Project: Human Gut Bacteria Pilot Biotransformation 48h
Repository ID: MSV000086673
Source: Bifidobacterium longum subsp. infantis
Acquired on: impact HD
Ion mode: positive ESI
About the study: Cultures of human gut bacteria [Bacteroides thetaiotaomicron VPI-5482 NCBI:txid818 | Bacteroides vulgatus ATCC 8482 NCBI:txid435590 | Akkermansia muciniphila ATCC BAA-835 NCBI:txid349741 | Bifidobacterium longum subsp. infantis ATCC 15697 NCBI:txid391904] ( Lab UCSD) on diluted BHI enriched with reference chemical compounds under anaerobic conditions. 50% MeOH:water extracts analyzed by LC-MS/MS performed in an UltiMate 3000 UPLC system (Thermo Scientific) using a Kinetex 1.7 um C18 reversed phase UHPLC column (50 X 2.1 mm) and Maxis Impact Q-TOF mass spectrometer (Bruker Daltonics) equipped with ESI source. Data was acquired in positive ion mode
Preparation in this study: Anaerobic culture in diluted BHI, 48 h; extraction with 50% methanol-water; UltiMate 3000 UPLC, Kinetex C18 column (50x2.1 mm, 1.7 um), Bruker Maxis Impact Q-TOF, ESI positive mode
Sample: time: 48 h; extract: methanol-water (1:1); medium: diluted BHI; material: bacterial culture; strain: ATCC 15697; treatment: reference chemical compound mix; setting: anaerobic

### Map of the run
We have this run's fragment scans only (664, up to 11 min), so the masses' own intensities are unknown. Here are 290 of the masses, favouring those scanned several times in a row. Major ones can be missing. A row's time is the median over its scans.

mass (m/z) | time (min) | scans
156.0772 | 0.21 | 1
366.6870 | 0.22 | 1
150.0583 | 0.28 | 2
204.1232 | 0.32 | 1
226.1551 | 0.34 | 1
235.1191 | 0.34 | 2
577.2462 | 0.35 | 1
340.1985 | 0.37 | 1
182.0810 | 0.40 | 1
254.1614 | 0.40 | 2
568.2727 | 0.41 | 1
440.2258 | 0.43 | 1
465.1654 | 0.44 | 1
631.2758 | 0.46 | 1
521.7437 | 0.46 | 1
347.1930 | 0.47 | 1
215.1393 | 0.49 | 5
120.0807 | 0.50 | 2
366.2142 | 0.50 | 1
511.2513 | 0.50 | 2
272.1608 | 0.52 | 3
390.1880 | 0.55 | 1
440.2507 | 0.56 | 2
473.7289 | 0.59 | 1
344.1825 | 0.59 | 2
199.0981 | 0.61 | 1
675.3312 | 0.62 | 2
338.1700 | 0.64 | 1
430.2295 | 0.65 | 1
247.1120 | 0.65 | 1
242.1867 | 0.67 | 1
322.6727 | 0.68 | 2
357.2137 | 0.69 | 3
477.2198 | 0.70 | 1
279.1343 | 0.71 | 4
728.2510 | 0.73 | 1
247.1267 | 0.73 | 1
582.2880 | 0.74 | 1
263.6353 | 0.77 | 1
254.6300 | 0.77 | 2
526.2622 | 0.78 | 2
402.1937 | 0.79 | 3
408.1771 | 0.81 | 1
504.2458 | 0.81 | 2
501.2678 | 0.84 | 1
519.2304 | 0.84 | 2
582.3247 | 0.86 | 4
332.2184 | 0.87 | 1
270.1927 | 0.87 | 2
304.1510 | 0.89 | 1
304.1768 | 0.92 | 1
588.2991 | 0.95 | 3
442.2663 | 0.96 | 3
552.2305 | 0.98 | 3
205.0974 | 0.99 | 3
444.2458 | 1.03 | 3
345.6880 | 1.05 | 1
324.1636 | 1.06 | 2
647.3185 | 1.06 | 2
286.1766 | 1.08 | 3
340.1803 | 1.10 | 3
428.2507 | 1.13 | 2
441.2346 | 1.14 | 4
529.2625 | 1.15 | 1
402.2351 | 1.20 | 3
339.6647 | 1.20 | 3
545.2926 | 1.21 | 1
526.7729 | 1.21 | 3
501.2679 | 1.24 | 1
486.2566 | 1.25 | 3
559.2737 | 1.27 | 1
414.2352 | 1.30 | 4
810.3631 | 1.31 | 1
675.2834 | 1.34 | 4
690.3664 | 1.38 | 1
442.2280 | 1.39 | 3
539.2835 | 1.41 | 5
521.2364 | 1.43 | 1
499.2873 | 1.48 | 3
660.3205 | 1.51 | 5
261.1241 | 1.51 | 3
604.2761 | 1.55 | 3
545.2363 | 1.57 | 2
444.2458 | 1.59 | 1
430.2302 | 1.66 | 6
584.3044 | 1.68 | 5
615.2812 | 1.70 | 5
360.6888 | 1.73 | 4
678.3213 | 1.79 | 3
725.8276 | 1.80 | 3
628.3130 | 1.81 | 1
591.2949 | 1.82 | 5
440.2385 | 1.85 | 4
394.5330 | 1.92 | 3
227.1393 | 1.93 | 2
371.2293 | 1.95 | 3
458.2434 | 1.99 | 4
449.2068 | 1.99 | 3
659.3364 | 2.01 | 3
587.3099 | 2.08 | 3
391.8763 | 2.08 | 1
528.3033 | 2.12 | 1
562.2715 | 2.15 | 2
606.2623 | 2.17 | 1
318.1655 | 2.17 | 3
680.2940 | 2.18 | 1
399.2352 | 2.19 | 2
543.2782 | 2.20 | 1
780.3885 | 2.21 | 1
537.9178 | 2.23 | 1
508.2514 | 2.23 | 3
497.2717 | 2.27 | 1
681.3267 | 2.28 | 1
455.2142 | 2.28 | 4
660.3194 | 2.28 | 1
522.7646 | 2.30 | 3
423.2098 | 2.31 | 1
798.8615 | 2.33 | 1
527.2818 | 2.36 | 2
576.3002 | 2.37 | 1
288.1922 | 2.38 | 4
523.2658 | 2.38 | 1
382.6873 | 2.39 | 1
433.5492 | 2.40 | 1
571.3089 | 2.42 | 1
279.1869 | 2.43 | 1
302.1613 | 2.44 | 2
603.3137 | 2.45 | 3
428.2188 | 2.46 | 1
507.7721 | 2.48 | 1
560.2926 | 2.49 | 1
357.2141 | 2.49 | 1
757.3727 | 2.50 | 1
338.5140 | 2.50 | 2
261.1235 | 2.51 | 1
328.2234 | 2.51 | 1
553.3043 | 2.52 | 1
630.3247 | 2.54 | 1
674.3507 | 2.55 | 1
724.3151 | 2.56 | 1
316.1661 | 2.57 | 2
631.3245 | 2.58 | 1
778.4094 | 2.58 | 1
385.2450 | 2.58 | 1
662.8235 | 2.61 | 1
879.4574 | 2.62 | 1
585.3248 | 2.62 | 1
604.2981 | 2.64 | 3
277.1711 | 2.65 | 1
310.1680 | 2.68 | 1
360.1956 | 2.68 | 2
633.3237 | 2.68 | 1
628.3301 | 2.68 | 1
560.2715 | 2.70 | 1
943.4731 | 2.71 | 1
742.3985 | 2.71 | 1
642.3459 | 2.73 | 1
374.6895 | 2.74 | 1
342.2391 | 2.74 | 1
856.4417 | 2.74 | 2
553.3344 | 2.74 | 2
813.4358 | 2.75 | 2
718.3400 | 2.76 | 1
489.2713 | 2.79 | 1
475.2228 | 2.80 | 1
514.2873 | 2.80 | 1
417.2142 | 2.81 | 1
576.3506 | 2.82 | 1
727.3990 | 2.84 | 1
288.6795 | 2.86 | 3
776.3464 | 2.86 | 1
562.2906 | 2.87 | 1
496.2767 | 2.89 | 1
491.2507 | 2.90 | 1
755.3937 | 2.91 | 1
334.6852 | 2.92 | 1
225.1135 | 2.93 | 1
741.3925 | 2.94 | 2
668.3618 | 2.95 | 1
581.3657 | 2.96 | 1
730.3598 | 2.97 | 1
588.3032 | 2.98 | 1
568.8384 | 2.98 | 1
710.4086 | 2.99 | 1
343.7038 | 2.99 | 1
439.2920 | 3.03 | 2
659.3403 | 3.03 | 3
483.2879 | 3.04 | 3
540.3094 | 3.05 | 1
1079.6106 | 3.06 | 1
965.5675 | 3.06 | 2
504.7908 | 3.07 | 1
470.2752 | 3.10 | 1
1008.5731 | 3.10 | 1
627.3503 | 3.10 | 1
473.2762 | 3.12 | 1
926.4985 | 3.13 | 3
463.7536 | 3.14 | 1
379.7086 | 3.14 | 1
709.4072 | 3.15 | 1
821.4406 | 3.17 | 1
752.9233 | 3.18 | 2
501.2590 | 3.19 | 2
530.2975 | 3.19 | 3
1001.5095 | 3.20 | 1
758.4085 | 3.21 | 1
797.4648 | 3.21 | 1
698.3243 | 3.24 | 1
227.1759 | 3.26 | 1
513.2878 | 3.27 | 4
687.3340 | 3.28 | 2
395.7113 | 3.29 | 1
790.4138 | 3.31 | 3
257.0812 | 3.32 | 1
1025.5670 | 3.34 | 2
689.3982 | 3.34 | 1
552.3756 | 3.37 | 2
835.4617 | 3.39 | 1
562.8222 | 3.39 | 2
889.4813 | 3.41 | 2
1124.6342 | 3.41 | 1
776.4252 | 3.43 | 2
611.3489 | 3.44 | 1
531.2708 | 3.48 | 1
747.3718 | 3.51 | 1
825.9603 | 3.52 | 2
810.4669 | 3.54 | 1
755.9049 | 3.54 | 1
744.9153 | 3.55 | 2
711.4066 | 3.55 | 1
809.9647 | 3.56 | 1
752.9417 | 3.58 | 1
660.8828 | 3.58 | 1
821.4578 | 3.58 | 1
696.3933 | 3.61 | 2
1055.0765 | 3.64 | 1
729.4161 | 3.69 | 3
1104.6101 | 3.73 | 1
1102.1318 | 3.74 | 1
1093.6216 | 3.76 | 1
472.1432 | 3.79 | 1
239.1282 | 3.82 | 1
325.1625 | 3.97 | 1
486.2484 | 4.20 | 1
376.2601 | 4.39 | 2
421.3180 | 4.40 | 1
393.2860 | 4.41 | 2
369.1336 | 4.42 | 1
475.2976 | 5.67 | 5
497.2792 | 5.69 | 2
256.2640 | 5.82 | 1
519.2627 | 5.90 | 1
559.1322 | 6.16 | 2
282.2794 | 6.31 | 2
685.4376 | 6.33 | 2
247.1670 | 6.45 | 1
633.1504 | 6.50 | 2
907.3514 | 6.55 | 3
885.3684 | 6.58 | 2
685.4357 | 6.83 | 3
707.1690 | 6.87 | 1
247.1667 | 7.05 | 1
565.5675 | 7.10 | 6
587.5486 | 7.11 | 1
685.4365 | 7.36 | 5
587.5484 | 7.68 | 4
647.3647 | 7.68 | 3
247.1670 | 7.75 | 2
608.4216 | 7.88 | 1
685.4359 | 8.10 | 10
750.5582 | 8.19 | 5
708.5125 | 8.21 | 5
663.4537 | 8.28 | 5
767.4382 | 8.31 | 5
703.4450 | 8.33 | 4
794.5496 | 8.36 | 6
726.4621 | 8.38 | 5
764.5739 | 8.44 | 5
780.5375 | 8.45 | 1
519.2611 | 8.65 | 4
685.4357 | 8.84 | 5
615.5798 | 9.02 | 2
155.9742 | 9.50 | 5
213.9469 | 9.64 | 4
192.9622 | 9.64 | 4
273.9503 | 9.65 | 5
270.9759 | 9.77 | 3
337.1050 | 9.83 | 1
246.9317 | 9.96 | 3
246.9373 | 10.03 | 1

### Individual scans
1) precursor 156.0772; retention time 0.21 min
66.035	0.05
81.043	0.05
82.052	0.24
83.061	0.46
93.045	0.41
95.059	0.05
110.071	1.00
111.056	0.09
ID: histidine, C6H9N3O2, [M+H]+, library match (level 2). SMILES NC(Cc1cnc[nH]1)C(=O)O. Class: Carboxylic acids and derivatives.
Assigned peaks:
- 83.061 C4H7N2+ (C2H3NO2 lost)
- 93.045 C5H5N2+ (CH5NO2 lost)
- 110.071 C5H8N3+ histidine immonium
- 111.056 C5H7N2O+ (CH3NO lost)

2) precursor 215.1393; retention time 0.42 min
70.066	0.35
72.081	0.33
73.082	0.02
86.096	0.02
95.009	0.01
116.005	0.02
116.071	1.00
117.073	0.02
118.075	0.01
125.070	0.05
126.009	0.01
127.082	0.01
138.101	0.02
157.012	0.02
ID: Valylproline, C10H18N2O3, [M+H]+, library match (level 2). SMILES CC(C)C(N)C(=O)N1CCCC1C(=O)O. Class: Carboxylic acids and derivatives.
Assigned peaks:
- 70.066 C4H8N+ pyrrolinium (proline/pyrrolidine immonium)
- 72.081 C4H10N+ valine immonium
- 86.096 C5H12N+
- 116.071 C5H10NO2+ (C5H9NO lost)
- 125.070 C6H9N2O+ (C4H10O2 lost)

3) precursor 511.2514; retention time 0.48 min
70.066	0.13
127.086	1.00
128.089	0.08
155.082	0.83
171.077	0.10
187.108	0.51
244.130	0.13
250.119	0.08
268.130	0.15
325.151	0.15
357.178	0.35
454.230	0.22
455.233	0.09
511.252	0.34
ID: Tentatively CC(NC(=O)C1CCCN1C(=O)CNC(=O)C1CC(O)CN1C(=O)C1CCCN1C(=O)CN)C(=O)O or a related isomer (C22H34N6O8, [M+H]+). (p = 0.62). Class: Polypeptides.
Assigned peaks:
- 70.066 C4H8N+
- 127.086 C6H11N2O+
- 155.082 C7H11N2O2+
- 171.077 C7H11N2O3+
- 187.108 C8H15N2O3+
- 244.130 C10H18N3O4+
- 250.119 C12H16N3O3+
- 325.151 C14H21N4O5+
- 357.178 C15H25N4O6+
- 454.230 C20H32N5O7+ (C2H3NO lost)
- 511.252 C22H35N6O8+ precursor

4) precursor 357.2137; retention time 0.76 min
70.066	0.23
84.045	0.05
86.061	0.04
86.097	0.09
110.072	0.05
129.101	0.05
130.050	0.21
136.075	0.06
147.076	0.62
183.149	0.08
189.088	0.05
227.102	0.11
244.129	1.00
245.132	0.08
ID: Tentatively Ile-Pro-Gln, CCC(C)C(N)C(=O)N1CCCC1C(=O)NC(CCC(N)=O)C(=O)O or a related isomer (C16H28N4O5, [M+H]+). (p = 0.53).
Assigned peaks:
- 70.066 C4H8N+
- 84.045 C4H6NO+
- 86.061 C4H8NO+
- 86.097 C5H12N+
- 110.072 C5H8N3+
- 130.050 C5H8NO3+
- 136.075 C8H10NO+
- 147.076 C5H11N2O3+
- 183.149 C10H19N2O+
- 227.102 C10H15N2O4+
- 244.129 C10H18N3O4+
Ranked candidates for C16H28N4O5 [M+H]+:
- Ile-Pro-Gln, CCC(C)C(N)C(=O)N1CCCC1C(=O)NC(CCC(N)=O)C(=O)O 38%
- Leu-Pro-Gln, CC(C)CC(N)C(=O)N1CCCC1C(=O)NC(CCC(N)=O)C(=O)O 20%
- not listed 42%

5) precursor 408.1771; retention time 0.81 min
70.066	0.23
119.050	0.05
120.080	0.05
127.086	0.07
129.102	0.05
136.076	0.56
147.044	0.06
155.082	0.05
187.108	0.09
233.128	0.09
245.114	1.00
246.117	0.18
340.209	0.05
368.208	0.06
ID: Likely Tyr-Pro-Glu, NC(Cc1ccc(O)cc1)C(=O)N1CCCC1C(=O)NC(CCC(=O)O)C(=O)O or a close isomer (C19H25N3O7, [M+H]+). (p = 0.73). Class: Polypeptides.
Assigned peaks:
- 70.066 C4H8N+
- 119.050 C8H7O+
- 127.086 C6H11N2O+
- 129.102 C6H13N2O+
- 136.076 C8H10NO+
- 147.044 C9H7O2+
- 155.082 C7H11N2O2+
- 187.108 C8H15N2O3+
- 233.128 C13H17N2O2+
- 245.114 C10H17N2O5+

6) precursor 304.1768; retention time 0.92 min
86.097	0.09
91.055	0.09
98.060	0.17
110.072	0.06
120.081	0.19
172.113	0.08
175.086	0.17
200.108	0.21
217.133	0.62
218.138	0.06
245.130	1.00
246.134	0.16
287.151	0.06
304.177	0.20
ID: Likely N=C(N)NCCCC1NC(=O)C(Cc2ccccc2)NC1=O or a close isomer (C15H21N5O2, [M+H]+). (p = 0.78). Class: Carboxylic acids and derivatives.
Assigned peaks:
- 86.097 C5H12N+
- 91.055 C7H7+
- 98.060 C5H8NO+
- 110.072 C5H8N3+
- 120.081 C8H10N+
- 172.113 C12H14N+
- 175.086 C8H9N5+•
- 200.108 C13H14NO+
- 217.133 C13H17N2O+ (C2H5N3O lost)
- 245.130 C14H17N2O2+ (CH5N3 lost)
- 287.151 C15H19N4O2+ (NH3 lost)
- 304.177 C15H22N5O2+ precursor

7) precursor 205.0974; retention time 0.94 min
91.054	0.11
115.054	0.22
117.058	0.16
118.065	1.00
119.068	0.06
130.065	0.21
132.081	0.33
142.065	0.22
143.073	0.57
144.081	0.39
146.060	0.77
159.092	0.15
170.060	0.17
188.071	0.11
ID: C11H12N2O2, seen as [M+H]+. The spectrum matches Tryptophan, c1cccc2c(CC(N)C(=O)O)c[nH]c12 (MSI level 2). (Indoles and derivatives).
Assigned peaks:
- 91.054 C7H7+
- 115.054 C9H7+ (C2H6N2O2 lost)
- 117.058 C8H7N+•
- 118.065 C8H8N+ (C3H5NO2 lost)
- 130.065 C9H8N+ indolylmethyl (quinolinium)
- 132.081 C9H10N+ (C2H3NO2 lost)
- 142.065 C10H8N+ (CH5NO2 lost)
- 143.073 C10H9N+•
- 144.081 C10H10N+ (CH3NO2 lost)
- 146.060 C9H8NO+ (C2H5NO lost)
- 159.092 C10H11N2+ tryptophan immonium
- 170.060 C11H8NO+ (H2O + NH3 lost)
- 188.071 C11H10NO2+ (NH3 lost)

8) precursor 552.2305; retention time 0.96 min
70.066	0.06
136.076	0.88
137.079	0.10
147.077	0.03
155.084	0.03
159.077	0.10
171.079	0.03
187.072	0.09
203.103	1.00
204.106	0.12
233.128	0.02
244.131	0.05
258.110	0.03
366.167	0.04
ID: Tentatively CC(NC(=O)C(N)CC(=O)O)C(=O)NC(Cc1ccc(O)cc1)C(=O)N1CCCC1C(=O)NC(CO)C(=O)O or a related isomer (C24H33N5O10, [M+H]+). (p = 0.51). Class: Polypeptides.
Assigned peaks:
- 70.066 C4H8N+
- 136.076 C8H10NO+
- 159.077 C6H11N2O3+
- 187.072 C7H11N2O4+
- 203.103 C8H15N2O4+
Ranked candidates for C24H33N5O10 [M+H]+:
- CC(NC(=O)C(N)CC(=O)O)C(=O)NC(Cc1ccc(O)cc1)C(=O)N1CCCC1C(=O)NC(CO)C(=O)O 24%
- NCC(=O)NC(CCC(=O)O)C(=O)NC(Cc1ccc(O)cc1)C(=O)N1CCCC1C(=O)NC(CO)C(=O)O (in silico) 3%
- not listed 73%

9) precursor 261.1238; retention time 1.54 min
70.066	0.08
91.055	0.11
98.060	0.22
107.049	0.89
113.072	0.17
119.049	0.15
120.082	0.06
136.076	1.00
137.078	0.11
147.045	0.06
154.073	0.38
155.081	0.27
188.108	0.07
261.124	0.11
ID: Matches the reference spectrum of cyclo(tyrosyl-prolyl). Formula C14H16N2O3, ion [M+H]+, structure O=C1C(Cc2ccc(O)cc2)N=C(O)C2CCCN12. Compound class: Carboxylic acids and derivatives.
Assigned peaks:
- 91.055 C7H7+ benzyl/tropylium
- 98.060 C5H8NO+
- 107.049 C7H7O+ hydroxybenzyl
- 119.049 C8H7O+
- 136.076 C8H10NO+ tyrosine immonium
- 154.073 C7H10N2O2+•
- 155.081 C7H11N2O2+
- 261.124 C14H17N2O3+ precursor

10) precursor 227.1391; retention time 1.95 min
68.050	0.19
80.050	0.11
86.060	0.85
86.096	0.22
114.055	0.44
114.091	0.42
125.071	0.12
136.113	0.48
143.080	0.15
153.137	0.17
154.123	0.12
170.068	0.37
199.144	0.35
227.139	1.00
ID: Level 3: C11H18N2O3 | [M+H]+ | cyclo(L-Leu-L-4-Hyp) or isomer | CC(C)CC1NC(=O)C2CC(O)CN2C1=O. Belongs to Organic acids and derivatives / Carboxylic acids and derivatives.
Assigned peaks:
- 68.050 C4H6N+
- 80.050 C5H6N+
- 86.060 C4H8NO+
- 86.096 C5H12N+
- 114.055 C5H8NO2+
- 114.091 C6H12NO+
- 136.113 C9H14N+ (C2H5NO3 lost)
- 154.123 C9H16NO+ (C2H3NO2 lost)
- 170.068 C7H10N2O3+•
- 199.144 C10H19N2O2+ (CO lost)
- 227.139 C11H19N2O3+ precursor

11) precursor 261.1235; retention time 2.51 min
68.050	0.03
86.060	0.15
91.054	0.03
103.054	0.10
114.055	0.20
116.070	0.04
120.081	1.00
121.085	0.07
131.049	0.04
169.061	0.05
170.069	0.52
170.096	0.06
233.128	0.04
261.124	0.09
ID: Level 3: C14H16N2O3 | [M+H]+ | cyclo(Phe-4-Hyp) or isomer | O=C1NC(Cc2ccccc2)C(=O)N2CC(O)CC12. Compound class: Organic acids and derivatives > Carboxylic acids and derivatives.
Assigned peaks:
- 103.054 C8H7+
- 114.055 C5H8NO2+
- 120.081 C8H10N+
- 131.049 C9H7O+
- 170.069 C7H10N2O3+•
- 233.128 C13H17N2O2+ (CO lost)
- 261.124 C14H17N2O3+ precursor

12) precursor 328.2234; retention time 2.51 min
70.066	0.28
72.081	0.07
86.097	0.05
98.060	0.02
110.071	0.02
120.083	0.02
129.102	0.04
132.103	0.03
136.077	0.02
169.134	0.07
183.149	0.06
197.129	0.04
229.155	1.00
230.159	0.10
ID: Tentatively Diprotin B, CC(C)CC(NC(=O)C1CCCN1C(=O)C(N)C(C)C)C(=O)O or a related isomer (C16H29N3O4, [M+H]+). (p = 0.52). Class: Carboxylic acids and derivatives.
Assigned peaks:
- 70.066 C4H8N+
- 72.081 C4H10N+
- 86.097 C5H12N+
- 169.134 C9H17N2O+
- 183.149 C10H19N2O+
- 229.155 C11H21N2O3+ (C5H9NO lost)
Ranked candidates for C16H29N3O4 [M+H]+:
- Diprotin B, CC(C)CC(NC(=O)C1CCCN1C(=O)C(N)C(C)C)C(=O)O 30%
- CCC(C)C(NC(=O)C1CCCN1C(=O)C(N)C(C)C)C(=O)O 11%
- not listed 59%

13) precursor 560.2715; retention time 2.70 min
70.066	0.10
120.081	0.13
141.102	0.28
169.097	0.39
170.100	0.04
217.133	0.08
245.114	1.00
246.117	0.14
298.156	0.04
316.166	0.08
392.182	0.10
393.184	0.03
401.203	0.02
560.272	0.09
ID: Likely CC(N)C(=O)N1CCCC1C(=O)NC(Cc1ccccc1)C(=O)N1CCCC1C(=O)NC(CCC(=O)O)C(=O)O or a close isomer (C27H37N5O8, [M+H]+). (p = 0.78). Class: Polypeptides.
Assigned peaks:
- 70.066 C4H8N+
- 120.081 C8H10N+
- 141.102 C7H13N2O+
- 169.097 C8H13N2O2+
- 217.133 C13H17N2O+
- 245.114 C10H17N2O5+
- 298.156 C17H20N3O2+
- 316.166 C17H22N3O3+
- 392.182 C19H26N3O6+
- 560.272 C27H38N5O8+ precursor

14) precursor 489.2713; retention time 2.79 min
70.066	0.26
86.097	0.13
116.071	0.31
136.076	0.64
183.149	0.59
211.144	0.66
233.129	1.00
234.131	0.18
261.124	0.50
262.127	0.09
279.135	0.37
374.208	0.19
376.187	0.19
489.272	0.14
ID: Tentatively CC(C)CC(N)C(=O)N1CCCC1C(=O)NC(Cc1ccc(O)cc1)C(=O)N1CCCC1C(=O)O or a related isomer (C25H36N4O6, [M+H]+). (p = 0.53). Class: Polypeptides.
Assigned peaks:
- 70.066 C4H8N+
- 86.097 C5H12N+
- 116.071 C5H10NO2+
- 136.076 C8H10NO+
- 183.149 C10H19N2O+
- 211.144 C11H19N2O2+
- 233.129 C13H17N2O2+
- 261.124 C14H17N2O3+
- 279.135 C14H19N2O4+
- 374.208 C20H28N3O4+
- 376.187 C19H26N3O5+
- 489.272 C25H37N4O6+ precursor
Ranked candidates for C25H36N4O6 [M+H]+:
- CC(C)CC(N)C(=O)N1CCCC1C(=O)NC(Cc1ccc(O)cc1)C(=O)N1CCCC1C(=O)O 34%
- CCC(C)C(N)C(=O)N1CCCC1C(=O)NC(Cc1ccc(O)cc1)C(=O)N1CCCC1C(=O)O (in silico) 6%
- not listed 60%

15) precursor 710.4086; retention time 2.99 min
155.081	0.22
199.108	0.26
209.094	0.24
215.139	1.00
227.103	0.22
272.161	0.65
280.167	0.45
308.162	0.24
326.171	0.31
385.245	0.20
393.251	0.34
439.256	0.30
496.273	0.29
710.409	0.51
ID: Tentatively CC(C)CC(NC(=O)C(NC(=O)C1CCCN1C(=O)C(N)CCC(=O)O)C(C)C)C(=O)NCC(=O)N1CCCC1C(=O)NC(C(=O)O)C(C)C or a related isomer (C33H55N7O10, [M+H]+). (p = 0.64). Class: Polypeptides.
Assigned peaks:
- 155.081 C7H11N2O2+
- 199.108 C9H15N2O3+
- 215.139 C10H19N2O3+
- 227.103 C10H15N2O4+
- 272.161 C12H22N3O4+
- 308.162 C16H18N7+
- 326.171 C15H24N3O5+
- 385.245 C18H33N4O5+
- 393.251 C20H33N4O4+
- 439.256 C21H35N4O6+
- 496.273 C18H38N7O9+
- 710.409 C33H56N7O10+ precursor

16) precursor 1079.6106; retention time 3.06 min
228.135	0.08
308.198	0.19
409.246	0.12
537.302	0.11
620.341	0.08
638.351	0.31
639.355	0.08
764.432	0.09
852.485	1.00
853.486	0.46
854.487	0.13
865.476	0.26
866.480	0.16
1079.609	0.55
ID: Tentatively CCC(C)C(NC(=O)C(N)CC(N)=O)C(=O)N1CCCC1C(=O)N1CCCC1C(=O)NC(CC(C)C)C(=O)NC(C(=O)NC(CCC(N)=O)C(=O)NC(C(=O)N1CCCC1C(=O)NC(C(=O)O)C(C)C)C(C)O)C(C)O or a related isomer (C49H82N12O15, [M+H]+). (p = 0.51). Class: Polypeptides.
Assigned peaks:
- 228.135 C10H18N3O3+
- 308.198 C16H26N3O3+
- 1079.609 C49H83N12O15+ precursor
Ranked candidates for C49H82N12O15 [M+H]+:
- CCC(C)C(NC(=O)C(N)CC(N)=O)C(=O)N1CCCC1C(=O)N1CCCC1C(=O)NC(CC(C)C)C(=O)NC(C(=O)NC(CCC(N)=O)C(=O)NC(C(=O)N1CCCC1C(=O)NC(C(=O)O)C(C)C)C(C)O)C(C)O 34%
- CC(C)CC(NC(=O)C1CCCN1C(=O)C1CCCN1C(=O)C(CC(C)C)NC(=O)C(N)CC(N)=O)C(=O)NC(C(=O)NC(CCC(N)=O)C(=O)NC(C(=O)N1CCCC1C(=O)NC(C(=O)O)C(C)C)C(C)O)C(C)O (in silico) 3%
- not listed 63%

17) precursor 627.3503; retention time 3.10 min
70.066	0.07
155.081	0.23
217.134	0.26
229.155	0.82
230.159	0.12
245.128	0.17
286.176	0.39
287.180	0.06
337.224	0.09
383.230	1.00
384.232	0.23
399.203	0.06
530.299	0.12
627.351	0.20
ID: Likely Isoleucine, L-prolyl-phenylalanyl-prolylglycyl-prolyl-, CCC(C)C(NC(=O)C1CCCN1C(=O)CNC(=O)C1CCCN1C(=O)C(Cc1ccccc1)NC(=O)C1CCCN1)C(=O)O or a close isomer (C32H46N6O7, [M+H]+). (p = 0.71). Class: Polypeptides.
Assigned peaks:
- 70.066 C4H8N+
- 155.081 C7H11N2O2+
- 217.134 C13H17N2O+
- 229.155 C11H21N2O3+
- 245.128 C14H17N2O2+
- 286.176 C13H24N3O4+
- 337.224 C17H29N4O3+
- 399.203 C21H27N4O4+
- 627.351 C32H47N6O7+ precursor

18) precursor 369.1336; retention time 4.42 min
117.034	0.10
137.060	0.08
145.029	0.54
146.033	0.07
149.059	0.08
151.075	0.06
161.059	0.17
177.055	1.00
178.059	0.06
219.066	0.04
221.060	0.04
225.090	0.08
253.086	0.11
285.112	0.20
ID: [M+H]+, C21H20O6, c1c(C=CC(=O)CC(=O)C=Cc2ccc(O)c(OC)c2)ccc(O)c1OC, curcumin [level 2] Alternative with the same formula: COc1cc(C=CC(=O)C=C(O)C=Cc2ccc(O)c(OC)c2)ccc1O. (Phenylpropanoids and polyketides > Diarylheptanoids).
Assigned peaks:
- 117.034 C8H5O+
- 137.060 C8H9O2+
- 145.029 C9H5O2+
- 149.059 C9H9O2+
- 151.075 C9H11O2+
- 161.059 C10H9O2+
- 177.055 C10H9O3+
- 219.066 C12H11O4+
- 221.060 C15H9O2+
- 253.086 C16H13O3+
- 285.112 C17H17O4+ (C4H4O2 lost)

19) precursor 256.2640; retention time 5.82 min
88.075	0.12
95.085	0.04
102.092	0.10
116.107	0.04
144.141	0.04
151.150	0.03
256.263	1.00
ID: Likely Palmitamide, CCCCCCCCCCCCCCCC(N)=O or a close isomer (C16H33NO, [M+H]+). (p = 0.74). Class: Fatty Acyls.
Assigned peaks:
- 88.075 C4H10NO+
- 95.085 C7H11+
- 102.092 C5H12NO+
- 116.107 C6H14NO+
- 256.263 C16H34NO+ precursor

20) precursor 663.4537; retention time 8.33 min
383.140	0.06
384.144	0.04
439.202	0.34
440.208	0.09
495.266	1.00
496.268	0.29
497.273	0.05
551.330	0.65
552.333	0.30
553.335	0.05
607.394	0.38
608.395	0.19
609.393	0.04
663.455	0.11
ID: C42H63O4P, seen as [M+H]+. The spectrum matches Tris(2,4-di-tert-butylphenyl)phosphate, CC(C)(C)c1ccc(OP(=O)(Oc2ccc(C(C)(C)C)cc2C(C)(C)C)Oc2ccc(C(C)(C)C)cc2C(C)(C)C)c(C(C)(C)C)c1 (MSI level 2). (Organic acids and derivatives > Organic phosphoric acids and derivatives).
Assigned peaks:
- 383.140 C22H24O4P+
- 439.202 C26H32O4P+
- 495.266 C30H40O4P+
- 551.330 C34H48O4P+
- 663.455 C42H64O4P+ precursor

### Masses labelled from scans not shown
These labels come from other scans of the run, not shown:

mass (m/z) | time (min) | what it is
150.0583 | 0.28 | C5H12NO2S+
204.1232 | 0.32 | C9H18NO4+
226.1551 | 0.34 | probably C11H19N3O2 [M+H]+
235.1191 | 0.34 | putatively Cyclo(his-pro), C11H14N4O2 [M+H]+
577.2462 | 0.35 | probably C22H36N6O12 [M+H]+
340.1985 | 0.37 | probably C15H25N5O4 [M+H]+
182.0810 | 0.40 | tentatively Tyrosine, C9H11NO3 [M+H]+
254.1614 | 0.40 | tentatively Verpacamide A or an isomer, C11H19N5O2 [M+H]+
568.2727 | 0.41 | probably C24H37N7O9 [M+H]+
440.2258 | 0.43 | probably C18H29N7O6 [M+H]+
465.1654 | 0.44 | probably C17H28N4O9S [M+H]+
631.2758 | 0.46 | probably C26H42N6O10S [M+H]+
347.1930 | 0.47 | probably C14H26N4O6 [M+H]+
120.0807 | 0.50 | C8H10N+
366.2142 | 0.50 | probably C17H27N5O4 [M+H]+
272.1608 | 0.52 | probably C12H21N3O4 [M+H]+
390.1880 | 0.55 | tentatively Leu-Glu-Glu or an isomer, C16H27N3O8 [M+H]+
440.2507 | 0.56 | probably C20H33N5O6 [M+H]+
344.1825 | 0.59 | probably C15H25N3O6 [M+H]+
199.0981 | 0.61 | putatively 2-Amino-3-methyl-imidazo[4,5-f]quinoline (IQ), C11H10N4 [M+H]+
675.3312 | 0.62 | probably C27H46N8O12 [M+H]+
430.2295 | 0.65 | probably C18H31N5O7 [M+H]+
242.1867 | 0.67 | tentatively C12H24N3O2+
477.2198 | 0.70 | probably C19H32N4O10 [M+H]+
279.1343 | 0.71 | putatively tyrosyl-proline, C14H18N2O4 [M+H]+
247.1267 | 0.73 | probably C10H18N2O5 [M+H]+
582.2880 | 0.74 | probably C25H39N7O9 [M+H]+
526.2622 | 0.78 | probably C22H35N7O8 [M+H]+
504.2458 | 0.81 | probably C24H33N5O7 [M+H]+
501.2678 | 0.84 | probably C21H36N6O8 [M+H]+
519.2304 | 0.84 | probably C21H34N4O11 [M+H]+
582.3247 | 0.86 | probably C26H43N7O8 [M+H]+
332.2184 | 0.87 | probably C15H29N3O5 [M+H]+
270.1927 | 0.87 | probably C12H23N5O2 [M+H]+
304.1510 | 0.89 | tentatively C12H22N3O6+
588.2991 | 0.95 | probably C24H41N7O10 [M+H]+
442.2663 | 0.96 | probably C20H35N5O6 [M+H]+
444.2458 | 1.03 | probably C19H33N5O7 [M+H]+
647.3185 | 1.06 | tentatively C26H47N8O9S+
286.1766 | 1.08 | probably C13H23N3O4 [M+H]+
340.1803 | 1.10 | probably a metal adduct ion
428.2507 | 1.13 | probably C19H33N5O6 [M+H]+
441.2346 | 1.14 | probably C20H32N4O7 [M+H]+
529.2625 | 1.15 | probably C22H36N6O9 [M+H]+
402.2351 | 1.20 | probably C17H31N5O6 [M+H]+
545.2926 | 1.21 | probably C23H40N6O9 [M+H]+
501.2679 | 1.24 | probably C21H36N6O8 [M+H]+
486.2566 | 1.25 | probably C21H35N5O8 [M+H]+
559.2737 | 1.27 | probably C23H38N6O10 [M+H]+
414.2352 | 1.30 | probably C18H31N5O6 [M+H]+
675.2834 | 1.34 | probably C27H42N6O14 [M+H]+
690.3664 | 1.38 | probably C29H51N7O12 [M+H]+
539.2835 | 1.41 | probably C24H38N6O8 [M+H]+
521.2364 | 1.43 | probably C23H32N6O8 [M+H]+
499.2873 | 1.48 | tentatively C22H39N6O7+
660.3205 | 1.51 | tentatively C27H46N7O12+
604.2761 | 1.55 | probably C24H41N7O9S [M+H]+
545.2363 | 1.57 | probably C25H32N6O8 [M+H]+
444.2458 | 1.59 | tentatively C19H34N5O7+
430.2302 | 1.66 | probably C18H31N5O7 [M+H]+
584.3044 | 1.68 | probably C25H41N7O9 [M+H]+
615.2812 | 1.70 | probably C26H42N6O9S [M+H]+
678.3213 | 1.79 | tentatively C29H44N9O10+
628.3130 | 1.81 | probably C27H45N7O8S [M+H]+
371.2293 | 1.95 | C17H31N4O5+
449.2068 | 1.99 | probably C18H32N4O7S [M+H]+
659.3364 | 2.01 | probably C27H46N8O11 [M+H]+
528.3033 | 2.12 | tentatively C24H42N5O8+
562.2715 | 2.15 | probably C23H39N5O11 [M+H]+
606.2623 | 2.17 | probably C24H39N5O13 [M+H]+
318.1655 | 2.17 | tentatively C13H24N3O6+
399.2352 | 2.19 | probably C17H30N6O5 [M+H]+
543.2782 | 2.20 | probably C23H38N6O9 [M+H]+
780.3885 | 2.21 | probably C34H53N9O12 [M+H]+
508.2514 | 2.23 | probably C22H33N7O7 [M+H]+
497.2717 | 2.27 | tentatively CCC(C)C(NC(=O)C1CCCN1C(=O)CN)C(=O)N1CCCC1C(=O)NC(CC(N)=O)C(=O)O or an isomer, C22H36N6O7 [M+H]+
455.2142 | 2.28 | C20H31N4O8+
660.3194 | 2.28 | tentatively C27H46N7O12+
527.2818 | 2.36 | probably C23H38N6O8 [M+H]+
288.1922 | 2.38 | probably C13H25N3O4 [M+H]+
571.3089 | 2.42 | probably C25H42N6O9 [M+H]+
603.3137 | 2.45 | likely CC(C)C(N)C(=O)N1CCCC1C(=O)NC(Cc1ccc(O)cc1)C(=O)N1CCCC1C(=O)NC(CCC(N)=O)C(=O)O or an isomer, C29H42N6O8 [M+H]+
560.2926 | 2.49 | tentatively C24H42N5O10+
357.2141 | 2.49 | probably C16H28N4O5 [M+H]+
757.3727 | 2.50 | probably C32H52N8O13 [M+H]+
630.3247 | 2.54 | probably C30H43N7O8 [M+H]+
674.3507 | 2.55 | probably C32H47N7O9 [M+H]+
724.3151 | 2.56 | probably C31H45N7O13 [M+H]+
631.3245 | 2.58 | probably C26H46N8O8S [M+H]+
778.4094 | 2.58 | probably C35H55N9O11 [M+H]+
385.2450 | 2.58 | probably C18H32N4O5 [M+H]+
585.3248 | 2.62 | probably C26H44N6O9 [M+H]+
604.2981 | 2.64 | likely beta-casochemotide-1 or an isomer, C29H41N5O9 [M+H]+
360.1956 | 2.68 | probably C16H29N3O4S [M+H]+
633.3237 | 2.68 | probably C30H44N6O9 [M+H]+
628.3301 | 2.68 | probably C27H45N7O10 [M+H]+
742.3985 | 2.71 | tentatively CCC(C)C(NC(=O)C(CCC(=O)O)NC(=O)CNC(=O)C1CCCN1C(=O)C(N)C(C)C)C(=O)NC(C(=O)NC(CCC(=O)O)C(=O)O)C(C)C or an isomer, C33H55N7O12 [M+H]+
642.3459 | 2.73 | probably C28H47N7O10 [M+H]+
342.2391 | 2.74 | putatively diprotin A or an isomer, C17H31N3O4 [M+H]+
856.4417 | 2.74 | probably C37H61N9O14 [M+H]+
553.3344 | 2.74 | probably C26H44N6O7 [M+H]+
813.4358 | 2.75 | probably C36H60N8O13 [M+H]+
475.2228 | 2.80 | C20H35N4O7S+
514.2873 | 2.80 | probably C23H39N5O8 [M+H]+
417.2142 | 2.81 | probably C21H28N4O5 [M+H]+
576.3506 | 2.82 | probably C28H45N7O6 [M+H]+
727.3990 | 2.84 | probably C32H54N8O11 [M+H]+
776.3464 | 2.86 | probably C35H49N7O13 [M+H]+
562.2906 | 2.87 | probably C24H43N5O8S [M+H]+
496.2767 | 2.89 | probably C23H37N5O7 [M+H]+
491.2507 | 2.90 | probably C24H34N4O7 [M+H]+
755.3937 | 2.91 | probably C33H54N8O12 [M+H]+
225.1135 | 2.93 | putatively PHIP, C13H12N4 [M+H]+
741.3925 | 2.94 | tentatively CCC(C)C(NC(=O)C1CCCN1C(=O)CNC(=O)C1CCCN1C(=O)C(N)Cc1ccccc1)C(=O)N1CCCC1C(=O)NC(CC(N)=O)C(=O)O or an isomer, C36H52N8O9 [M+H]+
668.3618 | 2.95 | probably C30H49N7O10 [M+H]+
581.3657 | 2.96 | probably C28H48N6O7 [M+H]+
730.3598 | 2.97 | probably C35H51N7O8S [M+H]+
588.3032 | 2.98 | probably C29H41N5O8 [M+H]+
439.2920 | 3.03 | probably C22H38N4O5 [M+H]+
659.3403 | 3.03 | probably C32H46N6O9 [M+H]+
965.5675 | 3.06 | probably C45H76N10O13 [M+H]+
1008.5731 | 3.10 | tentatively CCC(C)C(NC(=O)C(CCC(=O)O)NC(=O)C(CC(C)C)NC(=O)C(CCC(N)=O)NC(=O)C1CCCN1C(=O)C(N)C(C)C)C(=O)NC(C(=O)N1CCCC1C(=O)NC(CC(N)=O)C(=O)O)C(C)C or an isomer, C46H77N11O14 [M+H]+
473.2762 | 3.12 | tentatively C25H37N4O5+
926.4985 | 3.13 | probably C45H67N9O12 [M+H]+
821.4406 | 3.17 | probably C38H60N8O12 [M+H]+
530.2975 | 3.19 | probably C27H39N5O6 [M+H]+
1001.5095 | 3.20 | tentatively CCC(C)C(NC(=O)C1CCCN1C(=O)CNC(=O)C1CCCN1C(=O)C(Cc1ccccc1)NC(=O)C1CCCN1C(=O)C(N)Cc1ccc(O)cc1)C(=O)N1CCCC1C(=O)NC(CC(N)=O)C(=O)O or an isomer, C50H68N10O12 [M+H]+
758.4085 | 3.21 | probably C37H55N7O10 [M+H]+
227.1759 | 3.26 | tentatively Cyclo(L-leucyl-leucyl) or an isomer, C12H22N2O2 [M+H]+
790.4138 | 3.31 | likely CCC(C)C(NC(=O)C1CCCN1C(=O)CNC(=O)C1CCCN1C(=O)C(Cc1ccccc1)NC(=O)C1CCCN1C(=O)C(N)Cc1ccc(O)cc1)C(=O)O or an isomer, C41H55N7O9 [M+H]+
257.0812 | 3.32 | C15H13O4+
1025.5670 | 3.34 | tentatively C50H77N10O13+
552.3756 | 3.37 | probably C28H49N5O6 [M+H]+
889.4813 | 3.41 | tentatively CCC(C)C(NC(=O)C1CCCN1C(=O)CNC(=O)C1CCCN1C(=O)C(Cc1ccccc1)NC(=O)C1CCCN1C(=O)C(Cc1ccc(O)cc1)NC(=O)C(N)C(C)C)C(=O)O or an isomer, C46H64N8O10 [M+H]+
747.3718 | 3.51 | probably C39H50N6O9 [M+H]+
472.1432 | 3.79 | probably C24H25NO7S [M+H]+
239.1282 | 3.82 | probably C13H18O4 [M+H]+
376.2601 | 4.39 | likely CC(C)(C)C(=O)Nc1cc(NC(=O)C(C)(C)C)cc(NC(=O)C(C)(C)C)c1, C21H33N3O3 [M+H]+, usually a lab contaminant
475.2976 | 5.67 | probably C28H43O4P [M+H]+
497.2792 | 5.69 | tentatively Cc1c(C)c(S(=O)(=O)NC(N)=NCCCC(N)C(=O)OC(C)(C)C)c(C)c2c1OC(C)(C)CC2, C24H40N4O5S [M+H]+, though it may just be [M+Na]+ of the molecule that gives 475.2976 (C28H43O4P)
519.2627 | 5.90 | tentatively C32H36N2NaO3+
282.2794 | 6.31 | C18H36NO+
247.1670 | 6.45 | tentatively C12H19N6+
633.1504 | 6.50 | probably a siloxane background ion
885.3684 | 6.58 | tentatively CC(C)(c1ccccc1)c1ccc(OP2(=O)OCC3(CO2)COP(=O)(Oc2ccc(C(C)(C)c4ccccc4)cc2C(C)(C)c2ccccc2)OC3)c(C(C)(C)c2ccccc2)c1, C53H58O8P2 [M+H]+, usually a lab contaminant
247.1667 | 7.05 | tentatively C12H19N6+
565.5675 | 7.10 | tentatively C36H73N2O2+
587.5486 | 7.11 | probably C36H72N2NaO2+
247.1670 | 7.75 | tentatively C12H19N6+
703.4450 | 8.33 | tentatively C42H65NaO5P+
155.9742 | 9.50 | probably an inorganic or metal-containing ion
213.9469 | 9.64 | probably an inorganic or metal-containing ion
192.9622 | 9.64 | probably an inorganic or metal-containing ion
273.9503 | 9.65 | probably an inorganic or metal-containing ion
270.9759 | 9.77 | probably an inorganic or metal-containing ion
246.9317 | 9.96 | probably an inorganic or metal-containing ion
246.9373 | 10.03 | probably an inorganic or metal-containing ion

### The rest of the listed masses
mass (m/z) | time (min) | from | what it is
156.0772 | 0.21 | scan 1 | putatively histidine, C6H9N3O2 [M+H]+
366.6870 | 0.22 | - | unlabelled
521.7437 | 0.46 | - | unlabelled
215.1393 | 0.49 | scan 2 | putatively Valylproline, C10H18N2O3 [M+H]+
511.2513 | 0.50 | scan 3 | tentatively CC(NC(=O)C1CCCN1C(=O)CNC(=O)C1CC(O)CN1C(=O)C1CCCN1C(=O)CN)C(=O)O or an isomer, C22H34N6O8 [M+H]+
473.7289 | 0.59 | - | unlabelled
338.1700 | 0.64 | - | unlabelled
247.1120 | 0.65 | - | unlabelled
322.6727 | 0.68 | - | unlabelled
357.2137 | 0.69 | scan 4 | tentatively Ile-Pro-Gln or an isomer, C16H28N4O5 [M+H]+
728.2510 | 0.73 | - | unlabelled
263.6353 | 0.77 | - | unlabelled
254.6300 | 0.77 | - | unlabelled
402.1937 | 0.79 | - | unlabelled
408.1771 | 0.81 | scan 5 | likely Tyr-Pro-Glu or an isomer, C19H25N3O7 [M+H]+
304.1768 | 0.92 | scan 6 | likely N=C(N)NCCCC1NC(=O)C(Cc2ccccc2)NC1=O or an isomer, C15H21N5O2 [M+H]+
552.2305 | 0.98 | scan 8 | tentatively CC(NC(=O)C(N)CC(=O)O)C(=O)NC(Cc1ccc(O)cc1)C(=O)N1CCCC1C(=O)NC(CO)C(=O)O or an isomer, C24H33N5O10 [M+H]+
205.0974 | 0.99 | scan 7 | putatively Tryptophan, C11H12N2O2 [M+H]+
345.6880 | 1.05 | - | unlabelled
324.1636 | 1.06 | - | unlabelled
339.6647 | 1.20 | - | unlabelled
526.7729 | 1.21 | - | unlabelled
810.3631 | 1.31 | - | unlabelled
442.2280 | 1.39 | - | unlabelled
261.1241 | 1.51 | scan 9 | putatively cyclo(tyrosyl-prolyl), C14H16N2O3 [M+H]+
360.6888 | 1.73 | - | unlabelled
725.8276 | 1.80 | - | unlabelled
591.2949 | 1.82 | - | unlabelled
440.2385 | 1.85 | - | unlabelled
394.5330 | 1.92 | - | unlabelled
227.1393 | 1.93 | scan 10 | tentatively cyclo(L-Leu-L-4-Hyp) or an isomer, C11H18N2O3 [M+H]+
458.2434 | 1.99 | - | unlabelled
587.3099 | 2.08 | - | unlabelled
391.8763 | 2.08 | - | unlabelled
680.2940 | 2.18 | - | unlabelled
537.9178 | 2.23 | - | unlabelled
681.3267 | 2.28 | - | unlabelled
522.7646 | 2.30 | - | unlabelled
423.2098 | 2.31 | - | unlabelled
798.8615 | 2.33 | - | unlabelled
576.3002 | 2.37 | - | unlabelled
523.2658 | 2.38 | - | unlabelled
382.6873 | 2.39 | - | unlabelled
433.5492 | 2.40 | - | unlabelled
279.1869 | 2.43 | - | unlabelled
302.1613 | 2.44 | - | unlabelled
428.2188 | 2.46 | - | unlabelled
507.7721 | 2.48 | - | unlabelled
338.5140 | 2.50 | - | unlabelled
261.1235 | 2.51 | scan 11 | tentatively cyclo(Phe-4-Hyp) or an isomer, C14H16N2O3 [M+H]+
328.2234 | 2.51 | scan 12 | tentatively Diprotin B or an isomer, C16H29N3O4 [M+H]+
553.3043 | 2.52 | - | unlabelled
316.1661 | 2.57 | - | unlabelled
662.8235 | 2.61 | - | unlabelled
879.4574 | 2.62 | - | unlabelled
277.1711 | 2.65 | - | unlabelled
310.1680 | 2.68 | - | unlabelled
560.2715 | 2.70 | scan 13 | likely CC(N)C(=O)N1CCCC1C(=O)NC(Cc1ccccc1)C(=O)N1CCCC1C(=O)NC(CCC(=O)O)C(=O)O or an isomer, C27H37N5O8 [M+H]+
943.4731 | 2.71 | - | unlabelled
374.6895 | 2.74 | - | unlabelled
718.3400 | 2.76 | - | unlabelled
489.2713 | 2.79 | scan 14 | tentatively CC(C)CC(N)C(=O)N1CCCC1C(=O)NC(Cc1ccc(O)cc1)C(=O)N1CCCC1C(=O)O or an isomer, C25H36N4O6 [M+H]+
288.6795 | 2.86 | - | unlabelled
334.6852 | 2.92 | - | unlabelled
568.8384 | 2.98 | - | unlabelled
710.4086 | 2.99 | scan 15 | tentatively CC(C)CC(NC(=O)C(NC(=O)C1CCCN1C(=O)C(N)CCC(=O)O)C(C)C)C(=O)NCC(=O)N1CCCC1C(=O)NC(C(=O)O)C(C)C or an isomer, C33H55N7O10 [M+H]+
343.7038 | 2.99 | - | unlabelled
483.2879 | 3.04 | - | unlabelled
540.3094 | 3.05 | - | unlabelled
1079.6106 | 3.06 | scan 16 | tentatively CCC(C)C(NC(=O)C(N)CC(N)=O)C(=O)N1CCCC1C(=O)N1CCCC1C(=O)NC(CC(C)C)C(=O)NC(C(=O)NC(CCC(N)=O)C(=O)NC(C(=O)N1CCCC1C(=O)NC(C(=O)O)C(C)C)C(C)O)C(C)O or an isomer, C49H82N12O15 [M+H]+
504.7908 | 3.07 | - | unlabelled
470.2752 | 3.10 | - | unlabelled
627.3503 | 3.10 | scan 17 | likely Isoleucine, L-prolyl-phenylalanyl-prolylglycyl-prolyl- or an isomer, C32H46N6O7 [M+H]+
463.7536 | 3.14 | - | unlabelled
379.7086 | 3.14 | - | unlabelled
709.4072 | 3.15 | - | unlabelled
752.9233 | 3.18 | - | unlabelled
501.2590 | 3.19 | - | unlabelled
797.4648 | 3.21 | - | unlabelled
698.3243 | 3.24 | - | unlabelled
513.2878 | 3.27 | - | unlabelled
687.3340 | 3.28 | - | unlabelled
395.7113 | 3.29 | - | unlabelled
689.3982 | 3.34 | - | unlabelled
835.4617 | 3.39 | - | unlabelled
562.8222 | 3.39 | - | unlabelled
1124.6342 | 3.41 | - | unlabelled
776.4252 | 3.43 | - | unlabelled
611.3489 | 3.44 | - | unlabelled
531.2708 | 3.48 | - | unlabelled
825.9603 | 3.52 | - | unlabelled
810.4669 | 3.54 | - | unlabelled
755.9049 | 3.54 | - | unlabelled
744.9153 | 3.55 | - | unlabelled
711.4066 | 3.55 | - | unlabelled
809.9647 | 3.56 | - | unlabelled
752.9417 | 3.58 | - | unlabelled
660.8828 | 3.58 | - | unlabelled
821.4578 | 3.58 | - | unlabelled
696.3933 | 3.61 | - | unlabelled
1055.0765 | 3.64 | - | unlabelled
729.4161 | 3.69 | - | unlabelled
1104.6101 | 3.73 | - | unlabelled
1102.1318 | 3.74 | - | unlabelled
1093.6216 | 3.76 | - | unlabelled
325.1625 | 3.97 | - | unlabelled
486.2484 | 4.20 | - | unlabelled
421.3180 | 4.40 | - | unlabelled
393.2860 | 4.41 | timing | probably [M+NH4]+ of the molecule that gives 376.2601 (C21H33N3O3), usually a lab contaminant
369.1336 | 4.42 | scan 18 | putatively curcumin or an isomer, C21H20O6 [M+H]+
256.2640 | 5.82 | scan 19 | likely Palmitamide or an isomer, C16H33NO [M+H]+, usually a lab contaminant
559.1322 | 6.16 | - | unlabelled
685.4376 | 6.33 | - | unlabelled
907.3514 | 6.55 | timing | probably [M+Na]+ of the molecule that gives 885.3684 (C53H58O8P2), usually a lab contaminant
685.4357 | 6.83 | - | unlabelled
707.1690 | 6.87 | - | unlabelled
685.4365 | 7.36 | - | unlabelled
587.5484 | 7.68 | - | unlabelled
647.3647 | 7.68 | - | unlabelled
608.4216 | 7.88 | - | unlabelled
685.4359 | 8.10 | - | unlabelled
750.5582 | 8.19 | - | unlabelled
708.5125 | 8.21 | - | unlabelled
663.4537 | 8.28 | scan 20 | putatively Tris(2,4-di-tert-butylphenyl)phosphate, C42H63O4P [M+H]+, usually a lab contaminant
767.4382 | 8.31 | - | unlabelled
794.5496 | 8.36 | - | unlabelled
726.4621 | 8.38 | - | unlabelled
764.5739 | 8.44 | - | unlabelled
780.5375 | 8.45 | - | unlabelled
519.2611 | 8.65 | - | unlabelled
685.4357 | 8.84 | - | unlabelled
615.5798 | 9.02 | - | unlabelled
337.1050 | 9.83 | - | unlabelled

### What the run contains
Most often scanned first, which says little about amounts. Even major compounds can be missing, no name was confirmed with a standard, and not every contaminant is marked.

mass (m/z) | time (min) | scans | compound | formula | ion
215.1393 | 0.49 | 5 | putatively Valylproline | C10H18N2O3 | [M+H]+
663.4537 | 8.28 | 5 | putatively Tris(2,4-di-tert-butylphenyl)phosphate, usually a lab contaminant | C42H63O4P | [M+H]+
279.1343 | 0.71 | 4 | putatively tyrosyl-proline | C14H18N2O4 | [M+H]+
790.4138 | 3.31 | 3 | likely CCC(C)C(NC(=O)C1CCCN1C(=O)CNC(=O)C1CCCN1C(=O)C(Cc1ccccc1)NC(=O)C1CCCN1C(=O)C(N)Cc1ccc(O)cc1)C(=O)O or an isomer | C41H55N7O9 | [M+H]+
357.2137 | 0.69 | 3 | tentatively Ile-Pro-Gln or an isomer | C16H28N4O5 | [M+H]+
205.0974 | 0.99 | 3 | putatively Tryptophan | C11H12N2O2 | [M+H]+
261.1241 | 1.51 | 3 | putatively cyclo(tyrosyl-prolyl) | C14H16N2O3 | [M+H]+
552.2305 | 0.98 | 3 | tentatively CC(NC(=O)C(N)CC(=O)O)C(=O)NC(Cc1ccc(O)cc1)C(=O)N1CCCC1C(=O)NC(CO)C(=O)O or an isomer | C24H33N5O10 | [M+H]+
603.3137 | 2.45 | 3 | likely CC(C)C(N)C(=O)N1CCCC1C(=O)NC(Cc1ccc(O)cc1)C(=O)N1CCCC1C(=O)NC(CCC(N)=O)C(=O)O or an isomer | C29H42N6O8 | [M+H]+
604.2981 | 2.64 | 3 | likely beta-casochemotide-1 or an isomer | C29H41N5O9 | [M+H]+
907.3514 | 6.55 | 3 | tentatively CC(C)(c1ccccc1)c1ccc(OP2(=O)OCC3(CO2)COP(=O)(Oc2ccc(C(C)(C)c4ccccc4)cc2C(C)(C)c2ccccc2)OC3)c(C(C)(C)c2ccccc2)c1, usually a lab contaminant | C53H58O8P2 | probably [M+Na]+
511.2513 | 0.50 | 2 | tentatively CC(NC(=O)C1CCCN1C(=O)CNC(=O)C1CC(O)CN1C(=O)C1CCCN1C(=O)CN)C(=O)O or an isomer | C22H34N6O8 | [M+H]+
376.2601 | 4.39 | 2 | likely CC(C)(C)C(=O)Nc1cc(NC(=O)C(C)(C)C)cc(NC(=O)C(C)(C)C)c1, usually a lab contaminant | C21H33N3O3 | [M+H]+
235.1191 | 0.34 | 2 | putatively Cyclo(his-pro) | C11H14N4O2 | [M+H]+
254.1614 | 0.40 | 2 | tentatively Verpacamide A or an isomer | C11H19N5O2 | [M+H]+
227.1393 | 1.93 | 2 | tentatively cyclo(L-Leu-L-4-Hyp) or an isomer | C11H18N2O3 | [M+H]+
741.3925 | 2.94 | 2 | tentatively CCC(C)C(NC(=O)C1CCCN1C(=O)CNC(=O)C1CCCN1C(=O)C(N)Cc1ccccc1)C(=O)N1CCCC1C(=O)NC(CC(N)=O)C(=O)O or an isomer | C36H52N8O9 | [M+H]+
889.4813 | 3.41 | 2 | tentatively CCC(C)C(NC(=O)C1CCCN1C(=O)CNC(=O)C1CCCN1C(=O)C(Cc1ccccc1)NC(=O)C1CCCN1C(=O)C(Cc1ccc(O)cc1)NC(=O)C(N)C(C)C)C(=O)O or an isomer | C46H64N8O10 | [M+H]+
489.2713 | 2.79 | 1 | tentatively CC(C)CC(N)C(=O)N1CCCC1C(=O)NC(Cc1ccc(O)cc1)C(=O)N1CCCC1C(=O)O or an isomer | C25H36N4O6 | [M+H]+
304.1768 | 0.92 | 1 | likely N=C(N)NCCCC1NC(=O)C(Cc2ccccc2)NC1=O or an isomer | C15H21N5O2 | [M+H]+
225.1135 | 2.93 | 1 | putatively PHIP | C13H12N4 | [M+H]+
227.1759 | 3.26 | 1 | tentatively Cyclo(L-leucyl-leucyl) or an isomer | C12H22N2O2 | [M+H]+
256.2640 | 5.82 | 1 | likely Palmitamide or an isomer, usually a lab contaminant | C16H33NO | [M+H]+
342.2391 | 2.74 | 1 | putatively diprotin A or an isomer | C17H31N3O4 | [M+H]+
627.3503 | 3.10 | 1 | likely Isoleucine, L-prolyl-phenylalanyl-prolylglycyl-prolyl- or an isomer | C32H46N6O7 | [M+H]+
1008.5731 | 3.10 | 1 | tentatively CCC(C)C(NC(=O)C(CCC(=O)O)NC(=O)C(CC(C)C)NC(=O)C(CCC(N)=O)NC(=O)C1CCCN1C(=O)C(N)C(C)C)C(=O)NC(C(=O)N1CCCC1C(=O)NC(CC(N)=O)C(=O)O)C(C)C or an isomer | C46H77N11O14 | [M+H]+
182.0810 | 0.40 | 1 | tentatively Tyrosine | C9H11NO3 | [M+H]+
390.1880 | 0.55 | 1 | tentatively Leu-Glu-Glu or an isomer | C16H27N3O8 | [M+H]+
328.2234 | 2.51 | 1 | tentatively Diprotin B or an isomer | C16H29N3O4 | [M+H]+
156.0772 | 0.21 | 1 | putatively histidine | C6H9N3O2 | [M+H]+
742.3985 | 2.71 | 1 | tentatively CCC(C)C(NC(=O)C(CCC(=O)O)NC(=O)CNC(=O)C1CCCN1C(=O)C(N)C(C)C)C(=O)NC(C(=O)NC(CCC(=O)O)C(=O)O)C(C)C or an isomer | C33H55N7O12 | [M+H]+
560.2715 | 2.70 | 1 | likely CC(N)C(=O)N1CCCC1C(=O)NC(Cc1ccccc1)C(=O)N1CCCC1C(=O)NC(CCC(=O)O)C(=O)O or an isomer | C27H37N5O8 | [M+H]+
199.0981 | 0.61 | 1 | putatively 2-Amino-3-methyl-imidazo[4,5-f]quinoline (IQ) | C11H10N4 | [M+H]+
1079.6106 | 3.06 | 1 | tentatively CCC(C)C(NC(=O)C(N)CC(N)=O)C(=O)N1CCCC1C(=O)N1CCCC1C(=O)NC(CC(C)C)C(=O)NC(C(=O)NC(CCC(N)=O)C(=O)NC(C(=O)N1CCCC1C(=O)NC(C(=O)O)C(C)C)C(C)O)C(C)O or an isomer | C49H82N12O15 | [M+H]+
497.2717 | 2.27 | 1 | tentatively CCC(C)C(NC(=O)C1CCCN1C(=O)CN)C(=O)N1CCCC1C(=O)NC(CC(N)=O)C(=O)O or an isomer | C22H36N6O7 | [M+H]+
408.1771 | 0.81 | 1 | likely Tyr-Pro-Glu or an isomer | C19H25N3O7 | [M+H]+
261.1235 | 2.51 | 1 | tentatively cyclo(Phe-4-Hyp) or an isomer | C14H16N2O3 | [M+H]+
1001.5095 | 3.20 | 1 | tentatively CCC(C)C(NC(=O)C1CCCN1C(=O)CNC(=O)C1CCCN1C(=O)C(Cc1ccccc1)NC(=O)C1CCCN1C(=O)C(N)Cc1ccc(O)cc1)C(=O)N1CCCC1C(=O)NC(CC(N)=O)C(=O)O or an isomer | C50H68N10O12 | [M+H]+
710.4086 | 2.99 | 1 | tentatively CC(C)CC(NC(=O)C(NC(=O)C1CCCN1C(=O)C(N)CCC(=O)O)C(C)C)C(=O)NCC(=O)N1CCCC1C(=O)NC(C(=O)O)C(C)C or an isomer | C33H55N7O10 | [M+H]+
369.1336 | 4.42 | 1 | putatively curcumin or an isomer | C21H20O6 | [M+H]+